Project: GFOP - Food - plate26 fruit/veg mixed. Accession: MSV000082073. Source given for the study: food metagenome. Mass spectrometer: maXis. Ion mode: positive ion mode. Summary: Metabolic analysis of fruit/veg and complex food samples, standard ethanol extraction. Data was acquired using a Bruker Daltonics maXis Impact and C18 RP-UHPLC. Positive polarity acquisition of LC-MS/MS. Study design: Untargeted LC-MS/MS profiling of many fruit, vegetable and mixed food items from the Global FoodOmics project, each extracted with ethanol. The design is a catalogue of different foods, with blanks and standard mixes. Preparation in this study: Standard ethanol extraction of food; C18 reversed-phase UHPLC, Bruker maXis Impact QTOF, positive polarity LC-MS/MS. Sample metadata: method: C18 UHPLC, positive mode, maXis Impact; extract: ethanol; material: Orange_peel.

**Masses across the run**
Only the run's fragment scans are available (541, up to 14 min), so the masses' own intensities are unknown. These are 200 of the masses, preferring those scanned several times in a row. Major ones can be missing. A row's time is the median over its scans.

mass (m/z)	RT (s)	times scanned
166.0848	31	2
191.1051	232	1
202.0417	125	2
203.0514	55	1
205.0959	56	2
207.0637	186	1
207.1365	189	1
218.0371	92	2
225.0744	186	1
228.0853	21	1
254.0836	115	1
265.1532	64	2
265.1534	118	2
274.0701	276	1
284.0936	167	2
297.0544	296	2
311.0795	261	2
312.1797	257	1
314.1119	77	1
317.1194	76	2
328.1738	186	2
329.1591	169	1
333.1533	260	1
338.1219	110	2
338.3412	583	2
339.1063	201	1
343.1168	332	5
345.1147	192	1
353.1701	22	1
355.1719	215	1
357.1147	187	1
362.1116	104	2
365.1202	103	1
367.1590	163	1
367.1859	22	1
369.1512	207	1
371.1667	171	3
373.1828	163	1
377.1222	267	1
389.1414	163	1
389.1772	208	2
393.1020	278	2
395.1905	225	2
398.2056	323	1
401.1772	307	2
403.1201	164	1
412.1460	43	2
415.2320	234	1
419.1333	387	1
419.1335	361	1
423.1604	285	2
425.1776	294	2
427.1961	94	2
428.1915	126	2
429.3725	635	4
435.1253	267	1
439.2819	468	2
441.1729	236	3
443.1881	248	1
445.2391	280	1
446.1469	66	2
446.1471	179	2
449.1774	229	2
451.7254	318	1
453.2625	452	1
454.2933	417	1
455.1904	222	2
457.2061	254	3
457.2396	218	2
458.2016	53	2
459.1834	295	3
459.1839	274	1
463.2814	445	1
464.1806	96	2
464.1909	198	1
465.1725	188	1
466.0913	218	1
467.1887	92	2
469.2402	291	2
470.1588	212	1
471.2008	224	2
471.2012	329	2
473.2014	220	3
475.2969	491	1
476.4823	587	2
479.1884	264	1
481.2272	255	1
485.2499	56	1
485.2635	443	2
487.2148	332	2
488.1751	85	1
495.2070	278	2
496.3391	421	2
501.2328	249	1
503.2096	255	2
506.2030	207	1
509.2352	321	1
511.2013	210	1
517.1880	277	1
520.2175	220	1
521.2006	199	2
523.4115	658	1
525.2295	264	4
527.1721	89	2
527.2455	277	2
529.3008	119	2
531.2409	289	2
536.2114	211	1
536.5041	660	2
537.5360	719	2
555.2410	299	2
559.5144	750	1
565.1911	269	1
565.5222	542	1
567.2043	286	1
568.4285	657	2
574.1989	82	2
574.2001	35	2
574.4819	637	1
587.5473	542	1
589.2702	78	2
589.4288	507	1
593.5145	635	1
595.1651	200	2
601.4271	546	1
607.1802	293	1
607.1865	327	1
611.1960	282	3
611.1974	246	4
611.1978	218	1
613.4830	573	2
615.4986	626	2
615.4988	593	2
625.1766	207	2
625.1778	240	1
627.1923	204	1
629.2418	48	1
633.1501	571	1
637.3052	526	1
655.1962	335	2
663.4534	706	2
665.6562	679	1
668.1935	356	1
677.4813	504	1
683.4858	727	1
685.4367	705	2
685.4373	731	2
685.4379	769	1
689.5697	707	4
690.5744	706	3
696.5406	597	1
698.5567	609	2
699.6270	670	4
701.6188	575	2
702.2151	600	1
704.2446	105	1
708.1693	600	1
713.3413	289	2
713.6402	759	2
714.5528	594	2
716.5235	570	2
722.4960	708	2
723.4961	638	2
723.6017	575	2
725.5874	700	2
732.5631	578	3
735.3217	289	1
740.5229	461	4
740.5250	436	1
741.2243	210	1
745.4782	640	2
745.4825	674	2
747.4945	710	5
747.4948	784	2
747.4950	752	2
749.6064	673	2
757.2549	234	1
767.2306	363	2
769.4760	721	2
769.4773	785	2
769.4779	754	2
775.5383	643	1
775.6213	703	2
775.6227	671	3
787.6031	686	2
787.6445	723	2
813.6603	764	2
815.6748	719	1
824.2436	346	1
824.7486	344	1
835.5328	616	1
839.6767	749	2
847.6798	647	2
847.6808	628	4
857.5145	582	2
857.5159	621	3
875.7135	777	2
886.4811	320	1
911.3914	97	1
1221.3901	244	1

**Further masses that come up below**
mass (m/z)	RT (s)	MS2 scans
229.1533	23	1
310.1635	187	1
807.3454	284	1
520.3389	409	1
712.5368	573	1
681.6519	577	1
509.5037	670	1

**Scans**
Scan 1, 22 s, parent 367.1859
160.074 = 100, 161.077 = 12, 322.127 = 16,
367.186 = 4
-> [M+H]+ of C18H26N2O6; a weak lead is CN(C)CCc1c[nH]c2ccc(OC3OC(CO)C(O)C(O)C3O)cc12 or something close to it. Confidence 0.54.
Assigned peaks: 367.186 C18H27N2O6+ (precursor); 322.127 C16H20NO6+ (loss of C2H7N); 160.074 C10H10NO+

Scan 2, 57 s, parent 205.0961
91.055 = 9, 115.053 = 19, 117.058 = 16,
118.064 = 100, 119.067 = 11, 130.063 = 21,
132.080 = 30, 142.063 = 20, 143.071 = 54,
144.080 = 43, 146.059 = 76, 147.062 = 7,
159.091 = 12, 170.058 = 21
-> Level 2: Tryptophan | C11H12N2O2 | [M+H]+ | NC(Cc1c[nH]c2ccccc12)C(=O)O A positional isomer or stereoisomer could give the same spectrum. Class: Organoheterocyclic compounds > Indoles and derivatives.
Assigned peaks: 170.058 C11H8NO+ (loss of H2O + NH3); 159.091 C10H11N2+ tryptophan immonium; 146.059 C9H8NO+ (loss of C2H5NO); 144.080 C10H10N+ (loss of CH3NO2); 142.063 C10H8N+ (loss of CH5NO2); 132.080 C9H10N+ (loss of C2H3NO2); 130.063 C9H8N+ indolylmethyl (quinolinium); 118.064 C8H8N+ (loss of C3H5NO2); 115.053 C9H7+ (loss of C2H6N2O2); 91.055 C7H7+

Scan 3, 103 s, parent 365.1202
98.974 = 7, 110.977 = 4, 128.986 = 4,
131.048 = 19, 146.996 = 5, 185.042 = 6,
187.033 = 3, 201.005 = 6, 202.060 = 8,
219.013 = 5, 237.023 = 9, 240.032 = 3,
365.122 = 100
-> [M+Na]+ of C16H22O8; probably coniferin, COc1cc(C=CCO)ccc1OC1OC(CO)C(O)C(O)C1O or a near isomer.

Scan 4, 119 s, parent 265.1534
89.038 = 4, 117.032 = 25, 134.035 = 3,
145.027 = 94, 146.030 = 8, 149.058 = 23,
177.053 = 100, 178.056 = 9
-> C14H20N2O3, seen as [M+H]+. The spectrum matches Feruloylputrescine, C(N)CCCNC(=O)C=Cc1ccc(O)c(OC)c1 (MSI level 2). Compound class: Cinnamic acids and derivatives.
Assigned peaks: 177.053 C10H9O3+ feruloyl acylium; 149.058 C9H9O2+; 145.027 C9H5O2+; 117.032 C8H5O+; 89.038 C7H5+

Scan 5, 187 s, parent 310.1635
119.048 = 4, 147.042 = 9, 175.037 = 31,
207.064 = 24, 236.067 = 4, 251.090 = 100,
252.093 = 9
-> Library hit: Sinapine; C16H24NO5; [M]+; COc1cc(C=CC(=O)OCC[N+](C)(C)C)cc(OC)c1O. Stereochemistry is not determined. Compound class: Cinnamic acids and derivatives.
Assigned peaks: 251.090 C13H15O5+ (loss of C3H9N); 207.064 C11H11O4+; 147.042 C9H7O2+ coumaroyl acylium; 119.048 C8H7O+

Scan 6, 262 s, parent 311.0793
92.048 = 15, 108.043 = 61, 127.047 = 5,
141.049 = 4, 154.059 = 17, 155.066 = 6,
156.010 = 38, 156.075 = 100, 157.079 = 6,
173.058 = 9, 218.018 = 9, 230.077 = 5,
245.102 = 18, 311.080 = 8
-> [M+H]+ of C12H14N4O4S, probably Sulfadimethoxine, COc1cc(NS(=O)(=O)c2ccc(N)cc2)nc(OC)n1. Confidence 0.79. Class: Benzene and substituted derivatives.
Assigned peaks: 311.080 C12H15N4O4S+ (precursor); 245.102 C12H13N4O2+ (loss of H2O2S); 156.075 C6H10N3O2+; 156.010 C6H6NO2S+; 154.059 C6H8N3O2+; 108.043 C6H6NO+; 92.048 C6H6N+
Structure candidates for C12H14N4O4S [M+H]+, most likely first: 79% Sulfadimethoxine, COc1cc(NS(=O)(=O)c2ccc(N)cc2)nc(OC)n1; 9% sulphamoprine, COc1cc(OC)nc(NS(=O)(=O)c2ccc(N)cc2)n1; 5% Sulfadoxine, COc1ncnc(NS(=O)(=O)c2ccc(N)cc2)c1OC; 7% something else

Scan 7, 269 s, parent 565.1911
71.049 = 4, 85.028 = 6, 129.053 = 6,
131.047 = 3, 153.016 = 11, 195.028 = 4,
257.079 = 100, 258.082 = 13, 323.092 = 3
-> [M+H]+ of C27H32O13; a weak lead is CC1OC(OCC2OC(Oc3cc(O)c4c(c3)OC(c3ccccc3)CC4=O)C(O)C(O)C2O)C(O)C(O)C1O or something close to it. Confidence 0.52. Class: Flavonoids.
Assigned peaks: 257.079 C15H13O4+; 153.016 C7H5O4+; 129.053 C6H9O3+; 85.028 C4H5O2+
Structure candidates for C27H32O13 [M+H]+, most likely first: 24% CC1OC(OCC2OC(Oc3cc(O)c4c(c3)OC(c3ccccc3)CC4=O)C(O)C(O)C2O)C(O)C(O)C1O; 17% Pinocembrin 7-rhamnosylglucoside, CC1OC(OC2C(Oc3cc(O)c4c(c3)OC(c3ccccc3)CC4=O)OC(CO)C(O)C2O)C(O)C(O)C1O; 4% CC1OC(OC2C(O)C(CO)OC(Oc3cc(O)c4c(c3)OC(c3ccccc3)CC4=O)C2O)C(O)C(O)C1O; 55% something else

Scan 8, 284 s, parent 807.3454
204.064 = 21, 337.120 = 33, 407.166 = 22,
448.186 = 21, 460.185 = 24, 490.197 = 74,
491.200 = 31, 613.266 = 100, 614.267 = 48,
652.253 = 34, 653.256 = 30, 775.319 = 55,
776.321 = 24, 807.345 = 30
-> [M+H]+ of C41H50N4O13; a weak lead is C=CC1=C(C)C(Cc2[nH]c(C3c4[nH]c(Cc5[nH]c(C=O)c(C)c5CCOC5OC(CO)C(O)C(O)C5O)c(C)c4C(=O)C3C(=O)OC)c(CCC(=O)O)c2C)NC1=O or something close to it. Confidence 0.61. Class: Tetrapyrroles and derivatives.
Assigned peaks: 807.345 C41H51N4O13+ (precursor); 775.319 C40H47N4O12+ (loss of CH4O); 204.064 C11H10NO3+

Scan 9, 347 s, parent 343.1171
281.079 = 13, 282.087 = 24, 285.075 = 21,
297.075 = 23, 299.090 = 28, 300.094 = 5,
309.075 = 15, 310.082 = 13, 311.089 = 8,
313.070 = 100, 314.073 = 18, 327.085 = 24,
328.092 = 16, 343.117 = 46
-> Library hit: Scutellarein tetramethyl ether; C19H18O6; [M+H]+; COc1ccc(-c2cc(=O)c3c(OC)c(OC)c(OC)cc3o2)cc1. No standard was run, so an isomer is possible. Class: Flavonoids.
Assigned peaks: 343.117 C19H19O6+ (precursor); 327.085 C18H15O6+ (loss of CH4); 313.070 C17H13O6+ (loss of C2H6); 311.089 C18H15O5+ (loss of CH4O); 309.075 C18H13O5+; 299.090 C17H15O5+ (loss of C2H4O); 297.075 C17H13O5+ (loss of C2H6O); 285.075 C16H13O5+ (loss of C3H6O); 281.079 C17H13O4+ (loss of C2H6O2)

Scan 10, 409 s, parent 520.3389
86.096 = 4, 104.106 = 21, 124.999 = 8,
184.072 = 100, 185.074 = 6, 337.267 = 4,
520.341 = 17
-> Fragments are those of a lysophosphatidylcholine. Mass fits LPC 18:2, C26H50NO7P, as [M+H]+.
Assigned peaks: 520.341 C26H51NO7P+ (precursor); 184.072 C5H15NO4P+; 124.999 C2H6O4P+; 104.106 C5H14NO+

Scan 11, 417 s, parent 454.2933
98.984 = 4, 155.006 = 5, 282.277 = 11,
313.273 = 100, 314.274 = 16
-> Fragments are those of a lysophosphatidylethanolamine. Mass fits LPE 16:0, C21H44NO7P, as [M+H]+.
Assigned peaks: 313.273 C19H37O3+; 282.277 C18H36NO+

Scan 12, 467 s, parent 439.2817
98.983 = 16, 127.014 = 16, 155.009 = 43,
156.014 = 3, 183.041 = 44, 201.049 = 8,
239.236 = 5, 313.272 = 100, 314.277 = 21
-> [M+H]+ of C21H43O7P; a weak lead is CCCCCCCCCCCCCCCC(=O)OCC(O)COP(=O)(O)OCC or something close to it. Confidence 0.69. Class: Glycerophospholipids.
Assigned peaks: 313.272 C19H37O3+; 239.236 C16H31O+; 201.049 C5H14O6P+; 155.009 C3H8O5P+; 127.014 C2H8O4P+; 98.983 H4O4P+

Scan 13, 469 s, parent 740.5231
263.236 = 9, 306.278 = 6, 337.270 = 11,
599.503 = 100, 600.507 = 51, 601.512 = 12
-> Level 3: PE 36:4 | C41H74NO8P | [M+H]+.
Assigned peaks: 600.507 C35H71NO4P+; 599.503 C39H67O4+; 337.270 C21H37O3+; 306.278 C20H36NO+; 263.236 C18H31O+

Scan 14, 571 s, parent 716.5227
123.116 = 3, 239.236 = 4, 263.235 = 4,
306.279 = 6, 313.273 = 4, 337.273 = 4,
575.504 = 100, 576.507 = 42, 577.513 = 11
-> [M+H]+ of PE 34:2, C39H74NO8P (rule-based lipid annotation).
Assigned peaks: 577.513 C37H69O4+; 575.504 C37H67O4+; 306.279 C20H36NO+; 263.235 C18H31O+; 239.236 C16H31O+

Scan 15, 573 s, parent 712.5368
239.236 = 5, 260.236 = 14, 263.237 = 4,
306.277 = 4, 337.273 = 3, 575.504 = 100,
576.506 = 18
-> Tentatively the lipid HexCer 34:3;O3 (C40H73NO9, [M+H]+). A better scan would help confirm this. Confidence 0.54.
Assigned peaks: 575.504 C37H67O4+; 306.277 C20H36NO+; 260.236 C18H30N+; 239.236 C16H31O+

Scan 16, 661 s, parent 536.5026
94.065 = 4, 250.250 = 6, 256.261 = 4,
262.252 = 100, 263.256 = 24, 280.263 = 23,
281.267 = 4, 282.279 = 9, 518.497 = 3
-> Tentatively the lipid Cer 34:2;O2 (C34H65NO3, [M+H]+). Confidence 0.54.
Assigned peaks: 282.279 C18H36NO+; 280.263 C18H34NO+; 262.252 C18H32N+; 250.250 C17H32N+

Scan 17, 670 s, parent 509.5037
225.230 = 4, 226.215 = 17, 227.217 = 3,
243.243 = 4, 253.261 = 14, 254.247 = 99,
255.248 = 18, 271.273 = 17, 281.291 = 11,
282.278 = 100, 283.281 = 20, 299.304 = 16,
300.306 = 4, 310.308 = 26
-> [M+H]+ of C32H64N2O2; a weak lead is N-[2-(tetradecanoylamino)ethyl]hexadecanamide, CCCCCCCCCCCCCCCC(=O)NCCNC(=O)CCCCCCCCCCCCC or something close to it. Confidence 0.50. Class: Fatty Acyls.
Assigned peaks: 310.308 C20H40NO+; 299.304 C18H39N2O+; 282.278 C18H36NO+; 281.291 C18H37N2+; 271.273 C16H35N2O+; 254.247 C16H32NO+; 253.261 C16H33N2+; 243.243 C14H31N2O+; 226.215 C14H28NO+; 225.230 C14H29N2+

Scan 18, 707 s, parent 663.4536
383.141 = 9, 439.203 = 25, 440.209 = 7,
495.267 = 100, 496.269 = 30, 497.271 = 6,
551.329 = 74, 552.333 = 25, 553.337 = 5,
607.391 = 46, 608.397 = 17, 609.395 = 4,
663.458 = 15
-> Tris(2,4-di-tert-butylphenyl)phosphate, C42H63O4P, [M+H]+, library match (level 2). SMILES c1c(C(C)(C)C)ccc(OP(=O)(Oc2ccc(C(C)(C)C)cc2C(C)(C)C)Oc2ccc(C(C)(C)C)cc2C(C)(C)C)c1C(C)(C)C A positional isomer or stereoisomer could give the same spectrum. Compound class: Organic acids and derivatives > Organic phosphoric acids and derivatives.
Assigned peaks: 607.391 C38H56O4P+ (loss of C4H8); 551.329 C34H48O4P+; 495.267 C30H40O4P+; 439.203 C26H32O4P+; 383.141 C22H24O4P+

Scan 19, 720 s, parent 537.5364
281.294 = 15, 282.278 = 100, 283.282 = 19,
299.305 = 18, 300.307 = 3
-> [M+H]+ of C34H68N2O2; a weak lead is N-[2-(hexadecanoylamino)ethyl]hexadecanamide, CCCCCCCCCCCCCCCC(=O)NCCNC(=O)CCCCCCCCCCCCCCC or something close to it. Confidence 0.68. Class: Fatty Acyls.
Assigned peaks: 299.305 C18H39N2O+; 282.278 C18H36NO+; 281.294 C18H37N2+

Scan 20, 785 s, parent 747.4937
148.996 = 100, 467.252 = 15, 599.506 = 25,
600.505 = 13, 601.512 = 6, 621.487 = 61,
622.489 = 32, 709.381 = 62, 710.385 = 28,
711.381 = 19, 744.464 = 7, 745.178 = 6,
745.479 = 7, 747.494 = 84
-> CCCCCC=CCC=CCCCCCCCC(=O)OCC(COP(=O)(O)OCC)OC(=O)CCCCCCCC=CCC=CCCCCC or a close isomer (C41H73O8P, [M+Na]+).

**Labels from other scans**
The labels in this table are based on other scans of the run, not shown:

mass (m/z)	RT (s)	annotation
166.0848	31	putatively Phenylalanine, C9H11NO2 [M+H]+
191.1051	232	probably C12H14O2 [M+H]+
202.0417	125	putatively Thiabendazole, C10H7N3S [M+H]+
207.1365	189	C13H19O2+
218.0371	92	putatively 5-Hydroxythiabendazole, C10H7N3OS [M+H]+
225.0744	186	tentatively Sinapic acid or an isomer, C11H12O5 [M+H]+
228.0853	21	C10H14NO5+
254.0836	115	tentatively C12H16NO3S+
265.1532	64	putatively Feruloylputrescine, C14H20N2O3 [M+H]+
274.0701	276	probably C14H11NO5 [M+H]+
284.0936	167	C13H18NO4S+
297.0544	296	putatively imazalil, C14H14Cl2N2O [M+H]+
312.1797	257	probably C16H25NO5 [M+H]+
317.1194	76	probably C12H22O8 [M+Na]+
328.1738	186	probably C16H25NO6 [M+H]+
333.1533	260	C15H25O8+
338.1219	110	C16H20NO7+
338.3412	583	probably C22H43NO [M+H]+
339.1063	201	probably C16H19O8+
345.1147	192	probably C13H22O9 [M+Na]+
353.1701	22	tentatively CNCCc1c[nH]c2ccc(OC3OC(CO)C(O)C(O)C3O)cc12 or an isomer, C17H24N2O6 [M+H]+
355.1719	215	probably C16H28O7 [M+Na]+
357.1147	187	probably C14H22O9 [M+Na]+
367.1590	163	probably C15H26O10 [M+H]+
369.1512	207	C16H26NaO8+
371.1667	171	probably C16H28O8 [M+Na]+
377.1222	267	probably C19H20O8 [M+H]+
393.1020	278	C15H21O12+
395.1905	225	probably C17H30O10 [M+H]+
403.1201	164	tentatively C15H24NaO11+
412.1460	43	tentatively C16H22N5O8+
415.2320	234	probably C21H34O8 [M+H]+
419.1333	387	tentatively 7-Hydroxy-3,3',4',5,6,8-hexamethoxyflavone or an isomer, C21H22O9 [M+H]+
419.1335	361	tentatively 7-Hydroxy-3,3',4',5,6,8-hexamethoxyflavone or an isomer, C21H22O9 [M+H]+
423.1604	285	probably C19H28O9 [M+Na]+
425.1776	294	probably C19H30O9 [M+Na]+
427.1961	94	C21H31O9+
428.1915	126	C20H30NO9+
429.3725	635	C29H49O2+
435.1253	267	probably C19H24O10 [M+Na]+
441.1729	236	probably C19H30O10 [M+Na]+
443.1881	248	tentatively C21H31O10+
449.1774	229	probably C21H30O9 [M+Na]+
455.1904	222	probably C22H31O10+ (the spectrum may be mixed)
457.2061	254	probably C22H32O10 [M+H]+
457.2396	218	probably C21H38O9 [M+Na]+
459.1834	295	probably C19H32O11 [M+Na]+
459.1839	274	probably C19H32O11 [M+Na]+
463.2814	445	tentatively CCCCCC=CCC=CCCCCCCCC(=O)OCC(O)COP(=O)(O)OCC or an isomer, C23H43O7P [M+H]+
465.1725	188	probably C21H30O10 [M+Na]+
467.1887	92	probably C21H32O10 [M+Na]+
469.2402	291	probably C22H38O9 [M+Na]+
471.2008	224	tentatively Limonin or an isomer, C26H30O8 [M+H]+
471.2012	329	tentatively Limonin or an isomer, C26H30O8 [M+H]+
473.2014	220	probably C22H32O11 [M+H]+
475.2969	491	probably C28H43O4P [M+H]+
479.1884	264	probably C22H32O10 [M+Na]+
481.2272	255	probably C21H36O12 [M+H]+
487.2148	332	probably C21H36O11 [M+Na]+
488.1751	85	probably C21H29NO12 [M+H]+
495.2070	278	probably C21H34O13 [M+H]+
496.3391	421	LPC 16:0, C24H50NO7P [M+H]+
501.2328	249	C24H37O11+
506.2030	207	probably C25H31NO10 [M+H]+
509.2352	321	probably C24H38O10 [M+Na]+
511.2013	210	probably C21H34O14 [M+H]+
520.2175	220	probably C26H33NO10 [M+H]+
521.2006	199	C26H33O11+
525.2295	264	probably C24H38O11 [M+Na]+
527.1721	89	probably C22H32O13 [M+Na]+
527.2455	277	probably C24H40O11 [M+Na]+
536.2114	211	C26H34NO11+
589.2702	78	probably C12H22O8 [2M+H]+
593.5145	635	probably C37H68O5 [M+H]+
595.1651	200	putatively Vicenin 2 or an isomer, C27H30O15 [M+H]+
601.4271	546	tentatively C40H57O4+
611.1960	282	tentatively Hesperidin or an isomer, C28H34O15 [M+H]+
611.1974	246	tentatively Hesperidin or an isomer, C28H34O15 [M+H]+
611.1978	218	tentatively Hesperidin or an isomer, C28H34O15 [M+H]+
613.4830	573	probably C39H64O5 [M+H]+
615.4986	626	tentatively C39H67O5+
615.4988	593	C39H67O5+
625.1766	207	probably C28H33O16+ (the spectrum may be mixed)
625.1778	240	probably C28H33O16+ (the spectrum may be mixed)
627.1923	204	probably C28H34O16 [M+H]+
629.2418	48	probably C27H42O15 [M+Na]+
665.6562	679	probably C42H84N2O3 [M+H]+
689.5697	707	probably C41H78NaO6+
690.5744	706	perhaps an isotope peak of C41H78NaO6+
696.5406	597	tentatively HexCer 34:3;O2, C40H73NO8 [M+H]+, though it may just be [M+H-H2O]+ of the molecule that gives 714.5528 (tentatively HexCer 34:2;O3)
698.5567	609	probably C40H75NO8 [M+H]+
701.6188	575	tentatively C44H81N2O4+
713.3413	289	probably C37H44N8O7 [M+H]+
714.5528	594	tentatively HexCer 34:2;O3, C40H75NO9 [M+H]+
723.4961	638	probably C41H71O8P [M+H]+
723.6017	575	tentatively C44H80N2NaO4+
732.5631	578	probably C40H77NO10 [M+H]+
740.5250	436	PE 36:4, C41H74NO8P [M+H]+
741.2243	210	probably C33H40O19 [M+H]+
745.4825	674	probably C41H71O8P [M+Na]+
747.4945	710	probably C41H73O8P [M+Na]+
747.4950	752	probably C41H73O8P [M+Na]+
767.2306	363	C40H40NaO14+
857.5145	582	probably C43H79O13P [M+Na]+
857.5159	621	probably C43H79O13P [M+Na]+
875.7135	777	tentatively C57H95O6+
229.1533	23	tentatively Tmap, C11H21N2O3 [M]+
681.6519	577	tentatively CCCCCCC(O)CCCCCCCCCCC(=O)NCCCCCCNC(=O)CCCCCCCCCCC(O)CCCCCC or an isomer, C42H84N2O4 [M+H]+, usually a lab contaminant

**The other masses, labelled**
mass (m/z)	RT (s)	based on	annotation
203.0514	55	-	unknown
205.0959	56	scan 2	putatively Tryptophan, C11H12N2O2 [M+H]+
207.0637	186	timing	probably [M+H-H2O]+ of the molecule that gives 225.0744 (tentatively Sinapic acid or an isomer)
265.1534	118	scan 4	putatively Feruloylputrescine, C14H20N2O3 [M+H]+
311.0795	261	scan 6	likely Sulfadimethoxine, C12H14N4O4S [M+H]+, often an added standard
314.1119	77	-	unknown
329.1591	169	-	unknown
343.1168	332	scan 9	putatively Scutellarein tetramethyl ether, C19H18O6 [M+H]+
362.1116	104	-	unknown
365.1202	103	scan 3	likely coniferin or an isomer, C16H22O8 [M+Na]+
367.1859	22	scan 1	tentatively CN(C)CCc1c[nH]c2ccc(OC3OC(CO)C(O)C(O)C3O)cc12 or an isomer, C18H26N2O6 [M+H]+
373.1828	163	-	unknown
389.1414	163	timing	probably [M+Na]+ of the molecule that gives 367.1590 (C15H26O10)
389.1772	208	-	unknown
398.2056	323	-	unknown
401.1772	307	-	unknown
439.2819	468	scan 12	tentatively CCCCCCCCCCCCCCCC(=O)OCC(O)COP(=O)(O)OCC or an isomer, C21H43O7P [M+H]+
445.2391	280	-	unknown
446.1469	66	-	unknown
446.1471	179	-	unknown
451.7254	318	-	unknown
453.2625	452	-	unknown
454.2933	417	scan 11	LPE 16:0, C21H44NO7P [M+H]+
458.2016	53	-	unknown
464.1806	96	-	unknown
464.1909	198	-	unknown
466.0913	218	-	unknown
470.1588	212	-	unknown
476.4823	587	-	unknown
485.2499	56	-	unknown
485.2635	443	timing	probably [M+Na]+ of the molecule that gives 463.2814 (tentatively CCCCCC=CCC=CCCCCCCCC(=O)OCC(O)COP(=O)(O)OCC or an isomer)
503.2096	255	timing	probably [M+Na]+ of the molecule that gives 481.2272 (C21H36O12)
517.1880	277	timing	probably [M+Na]+ of the molecule that gives 495.2070 (C21H34O13)
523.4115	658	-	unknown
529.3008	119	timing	probably [2M+H]+ of the molecule that gives 265.1534 (putatively Feruloylputrescine)
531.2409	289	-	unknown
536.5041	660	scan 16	tentatively Cer 34:2;O2, C34H65NO3 [M+H]+
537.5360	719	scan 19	tentatively N-[2-(hexadecanoylamino)ethyl]hexadecanamide or an isomer, C34H68N2O2 [M+H]+, usually a lab contaminant
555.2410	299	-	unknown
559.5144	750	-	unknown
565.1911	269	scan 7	tentatively CC1OC(OCC2OC(Oc3cc(O)c4c(c3)OC(c3ccccc3)CC4=O)C(O)C(O)C2O)C(O)C(O)C1O or an isomer, C27H32O13 [M+H]+
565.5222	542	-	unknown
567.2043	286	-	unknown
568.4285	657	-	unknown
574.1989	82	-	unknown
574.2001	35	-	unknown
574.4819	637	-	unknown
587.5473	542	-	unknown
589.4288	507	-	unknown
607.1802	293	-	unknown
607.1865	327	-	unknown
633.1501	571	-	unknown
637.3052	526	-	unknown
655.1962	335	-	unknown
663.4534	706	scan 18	putatively Tris(2,4-di-tert-butylphenyl)phosphate, C42H63O4P [M+H]+, usually a lab contaminant
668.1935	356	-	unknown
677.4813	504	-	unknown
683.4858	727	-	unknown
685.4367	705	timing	probably [M+Na]+ of the molecule that gives 663.4534 (putatively Tris(2,4-di-tert-butylphenyl)phosphate), usually a lab contaminant
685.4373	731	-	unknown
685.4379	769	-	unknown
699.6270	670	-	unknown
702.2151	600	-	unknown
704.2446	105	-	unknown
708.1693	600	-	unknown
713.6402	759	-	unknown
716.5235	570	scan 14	PE 34:2, C39H74NO8P [M+H]+
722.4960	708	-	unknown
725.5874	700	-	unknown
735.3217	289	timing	probably [M+Na]+ of the molecule that gives 713.3413 (C37H44N8O7)
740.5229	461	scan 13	PE 36:4, C41H74NO8P [M+H]+
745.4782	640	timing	probably [M+Na]+ of the molecule that gives 723.4961 (C41H71O8P)
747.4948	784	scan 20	likely CCCCCC=CCC=CCCCCCCCC(=O)OCC(COP(=O)(O)OCC)OC(=O)CCCCCCCC=CCC=CCCCCC or an isomer, C41H73O8P [M+Na]+
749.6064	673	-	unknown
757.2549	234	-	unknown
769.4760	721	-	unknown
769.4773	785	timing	probably [M+2Na-H]+ of the molecule that gives 747.4948 (C41H73O8P)
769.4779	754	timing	probably [M+2Na-H]+ of the molecule that gives 747.4950 (C41H73O8P)
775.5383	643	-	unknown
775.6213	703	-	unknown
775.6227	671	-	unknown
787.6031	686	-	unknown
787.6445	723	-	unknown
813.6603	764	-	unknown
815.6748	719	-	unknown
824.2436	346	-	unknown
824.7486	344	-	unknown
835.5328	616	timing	probably [M+H]+ of the molecule that gives 857.5159 (C43H79O13P)
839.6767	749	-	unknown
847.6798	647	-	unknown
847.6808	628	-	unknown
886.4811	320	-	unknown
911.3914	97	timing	probably [2M+Na]+ of the molecule that gives 467.1887 (C21H32O10)
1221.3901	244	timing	probably [2M+H]+ of the molecule that gives 611.1974 (tentatively Hesperidin or an isomer)
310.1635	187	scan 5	putatively Sinapine, C16H24NO5 [M]+
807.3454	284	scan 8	tentatively C=CC1=C(C)C(Cc2[nH]c(C3c4[nH]c(Cc5[nH]c(C=O)c(C)c5CCOC5OC(CO)C(O)C(O)C5O)c(C)c4C(=O)C3C(=O)OC)c(CCC(=O)O)c2C)NC1=O or an isomer, C41H50N4O13 [M+H]+
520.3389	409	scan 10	LPC 18:2, C26H50NO7P [M+H]+
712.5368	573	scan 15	tentatively HexCer 34:3;O3, C40H73NO9 [M+H]+
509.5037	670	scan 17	tentatively N-[2-(tetradecanoylamino)ethyl]hexadecanamide or an isomer, C32H64N2O2 [M+H]+, usually a lab contaminant

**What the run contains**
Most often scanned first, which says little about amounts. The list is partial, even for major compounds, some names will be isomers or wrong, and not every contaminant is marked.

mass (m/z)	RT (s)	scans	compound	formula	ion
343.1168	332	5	putatively Scutellarein tetramethyl ether	C19H18O6	[M+H]+
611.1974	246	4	tentatively Hesperidin or an isomer	C28H34O15	[M+H]+
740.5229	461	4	PE 36:4	C41H74NO8P	[M+H]+
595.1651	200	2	putatively Vicenin 2 or an isomer	C27H30O15	[M+H]+
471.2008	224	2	tentatively Limonin or an isomer	C26H30O8	[M+H]+
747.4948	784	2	likely CCCCCC=CCC=CCCCCCCCC(=O)OCC(COP(=O)(O)OCC)OC(=O)CCCCCCCC=CCC=CCCCCC or an isomer	C41H73O8P	[M+Na]+
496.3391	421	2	LPC 16:0	C24H50NO7P	[M+H]+
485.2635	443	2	tentatively CCCCCC=CCC=CCCCCCCCC(=O)OCC(O)COP(=O)(O)OCC or an isomer	C23H43O7P	probably [M+Na]+
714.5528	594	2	tentatively HexCer 34:2;O3	C40H75NO9	[M+H]+
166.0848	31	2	putatively Phenylalanine	C9H11NO2	[M+H]+
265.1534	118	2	putatively Feruloylputrescine	C14H20N2O3	[M+H]+
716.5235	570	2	PE 34:2	C39H74NO8P	[M+H]+
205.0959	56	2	putatively Tryptophan	C11H12N2O2	[M+H]+
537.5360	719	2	tentatively N-[2-(hexadecanoylamino)ethyl]hexadecanamide or an isomer, usually a lab contaminant	C34H68N2O2	[M+H]+
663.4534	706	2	putatively Tris(2,4-di-tert-butylphenyl)phosphate, usually a lab contaminant	C42H63O4P	[M+H]+
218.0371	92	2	putatively 5-Hydroxythiabendazole	C10H7N3OS	[M+H]+
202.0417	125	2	putatively Thiabendazole	C10H7N3S	[M+H]+
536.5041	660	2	tentatively Cer 34:2;O2	C34H65NO3	[M+H]+
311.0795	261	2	likely Sulfadimethoxine, often an added standard	C12H14N4O4S	[M+H]+
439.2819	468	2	tentatively CCCCCCCCCCCCCCCC(=O)OCC(O)COP(=O)(O)OCC or an isomer	C21H43O7P	[M+H]+
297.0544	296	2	putatively imazalil	C14H14Cl2N2O	[M+H]+
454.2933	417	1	LPE 16:0	C21H44NO7P	[M+H]+
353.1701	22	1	tentatively CNCCc1c[nH]c2ccc(OC3OC(CO)C(O)C(O)C3O)cc12 or an isomer	C17H24N2O6	[M+H]+
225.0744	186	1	tentatively Sinapic acid or an isomer	C11H12O5	[M+H]+
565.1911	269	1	tentatively CC1OC(OCC2OC(Oc3cc(O)c4c(c3)OC(c3ccccc3)CC4=O)C(O)C(O)C2O)C(O)C(O)C1O or an isomer	C27H32O13	[M+H]+
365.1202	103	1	likely coniferin or an isomer	C16H22O8	[M+Na]+
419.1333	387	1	tentatively 7-Hydroxy-3,3',4',5,6,8-hexamethoxyflavone or an isomer	C21H22O9	[M+H]+
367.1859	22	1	tentatively CN(C)CCc1c[nH]c2ccc(OC3OC(CO)C(O)C(O)C3O)cc12 or an isomer	C18H26N2O6	[M+H]+
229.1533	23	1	tentatively Tmap	C11H21N2O3	[M]+
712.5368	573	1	tentatively HexCer 34:3;O3	C40H73NO9	[M+H]+
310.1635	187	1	putatively Sinapine	C16H24NO5	[M]+
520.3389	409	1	LPC 18:2	C26H50NO7P	[M+H]+
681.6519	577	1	tentatively CCCCCCC(O)CCCCCCCCCCC(=O)NCCCCCCNC(=O)CCCCCCCCCCC(O)CCCCCC or an isomer, usually a lab contaminant	C42H84N2O4	[M+H]+
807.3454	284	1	tentatively C=CC1=C(C)C(Cc2[nH]c(C3c4[nH]c(Cc5[nH]c(C=O)c(C)c5CCOC5OC(CO)C(O)C(O)C5O)c(C)c4C(=O)C3C(=O)OC)c(CCC(=O)O)c2C)NC1=O or an isomer	C41H50N4O13	[M+H]+
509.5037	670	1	tentatively N-[2-(tetradecanoylamino)ethyl]hexadecanamide or an isomer, usually a lab contaminant	C32H64N2O2	[M+H]+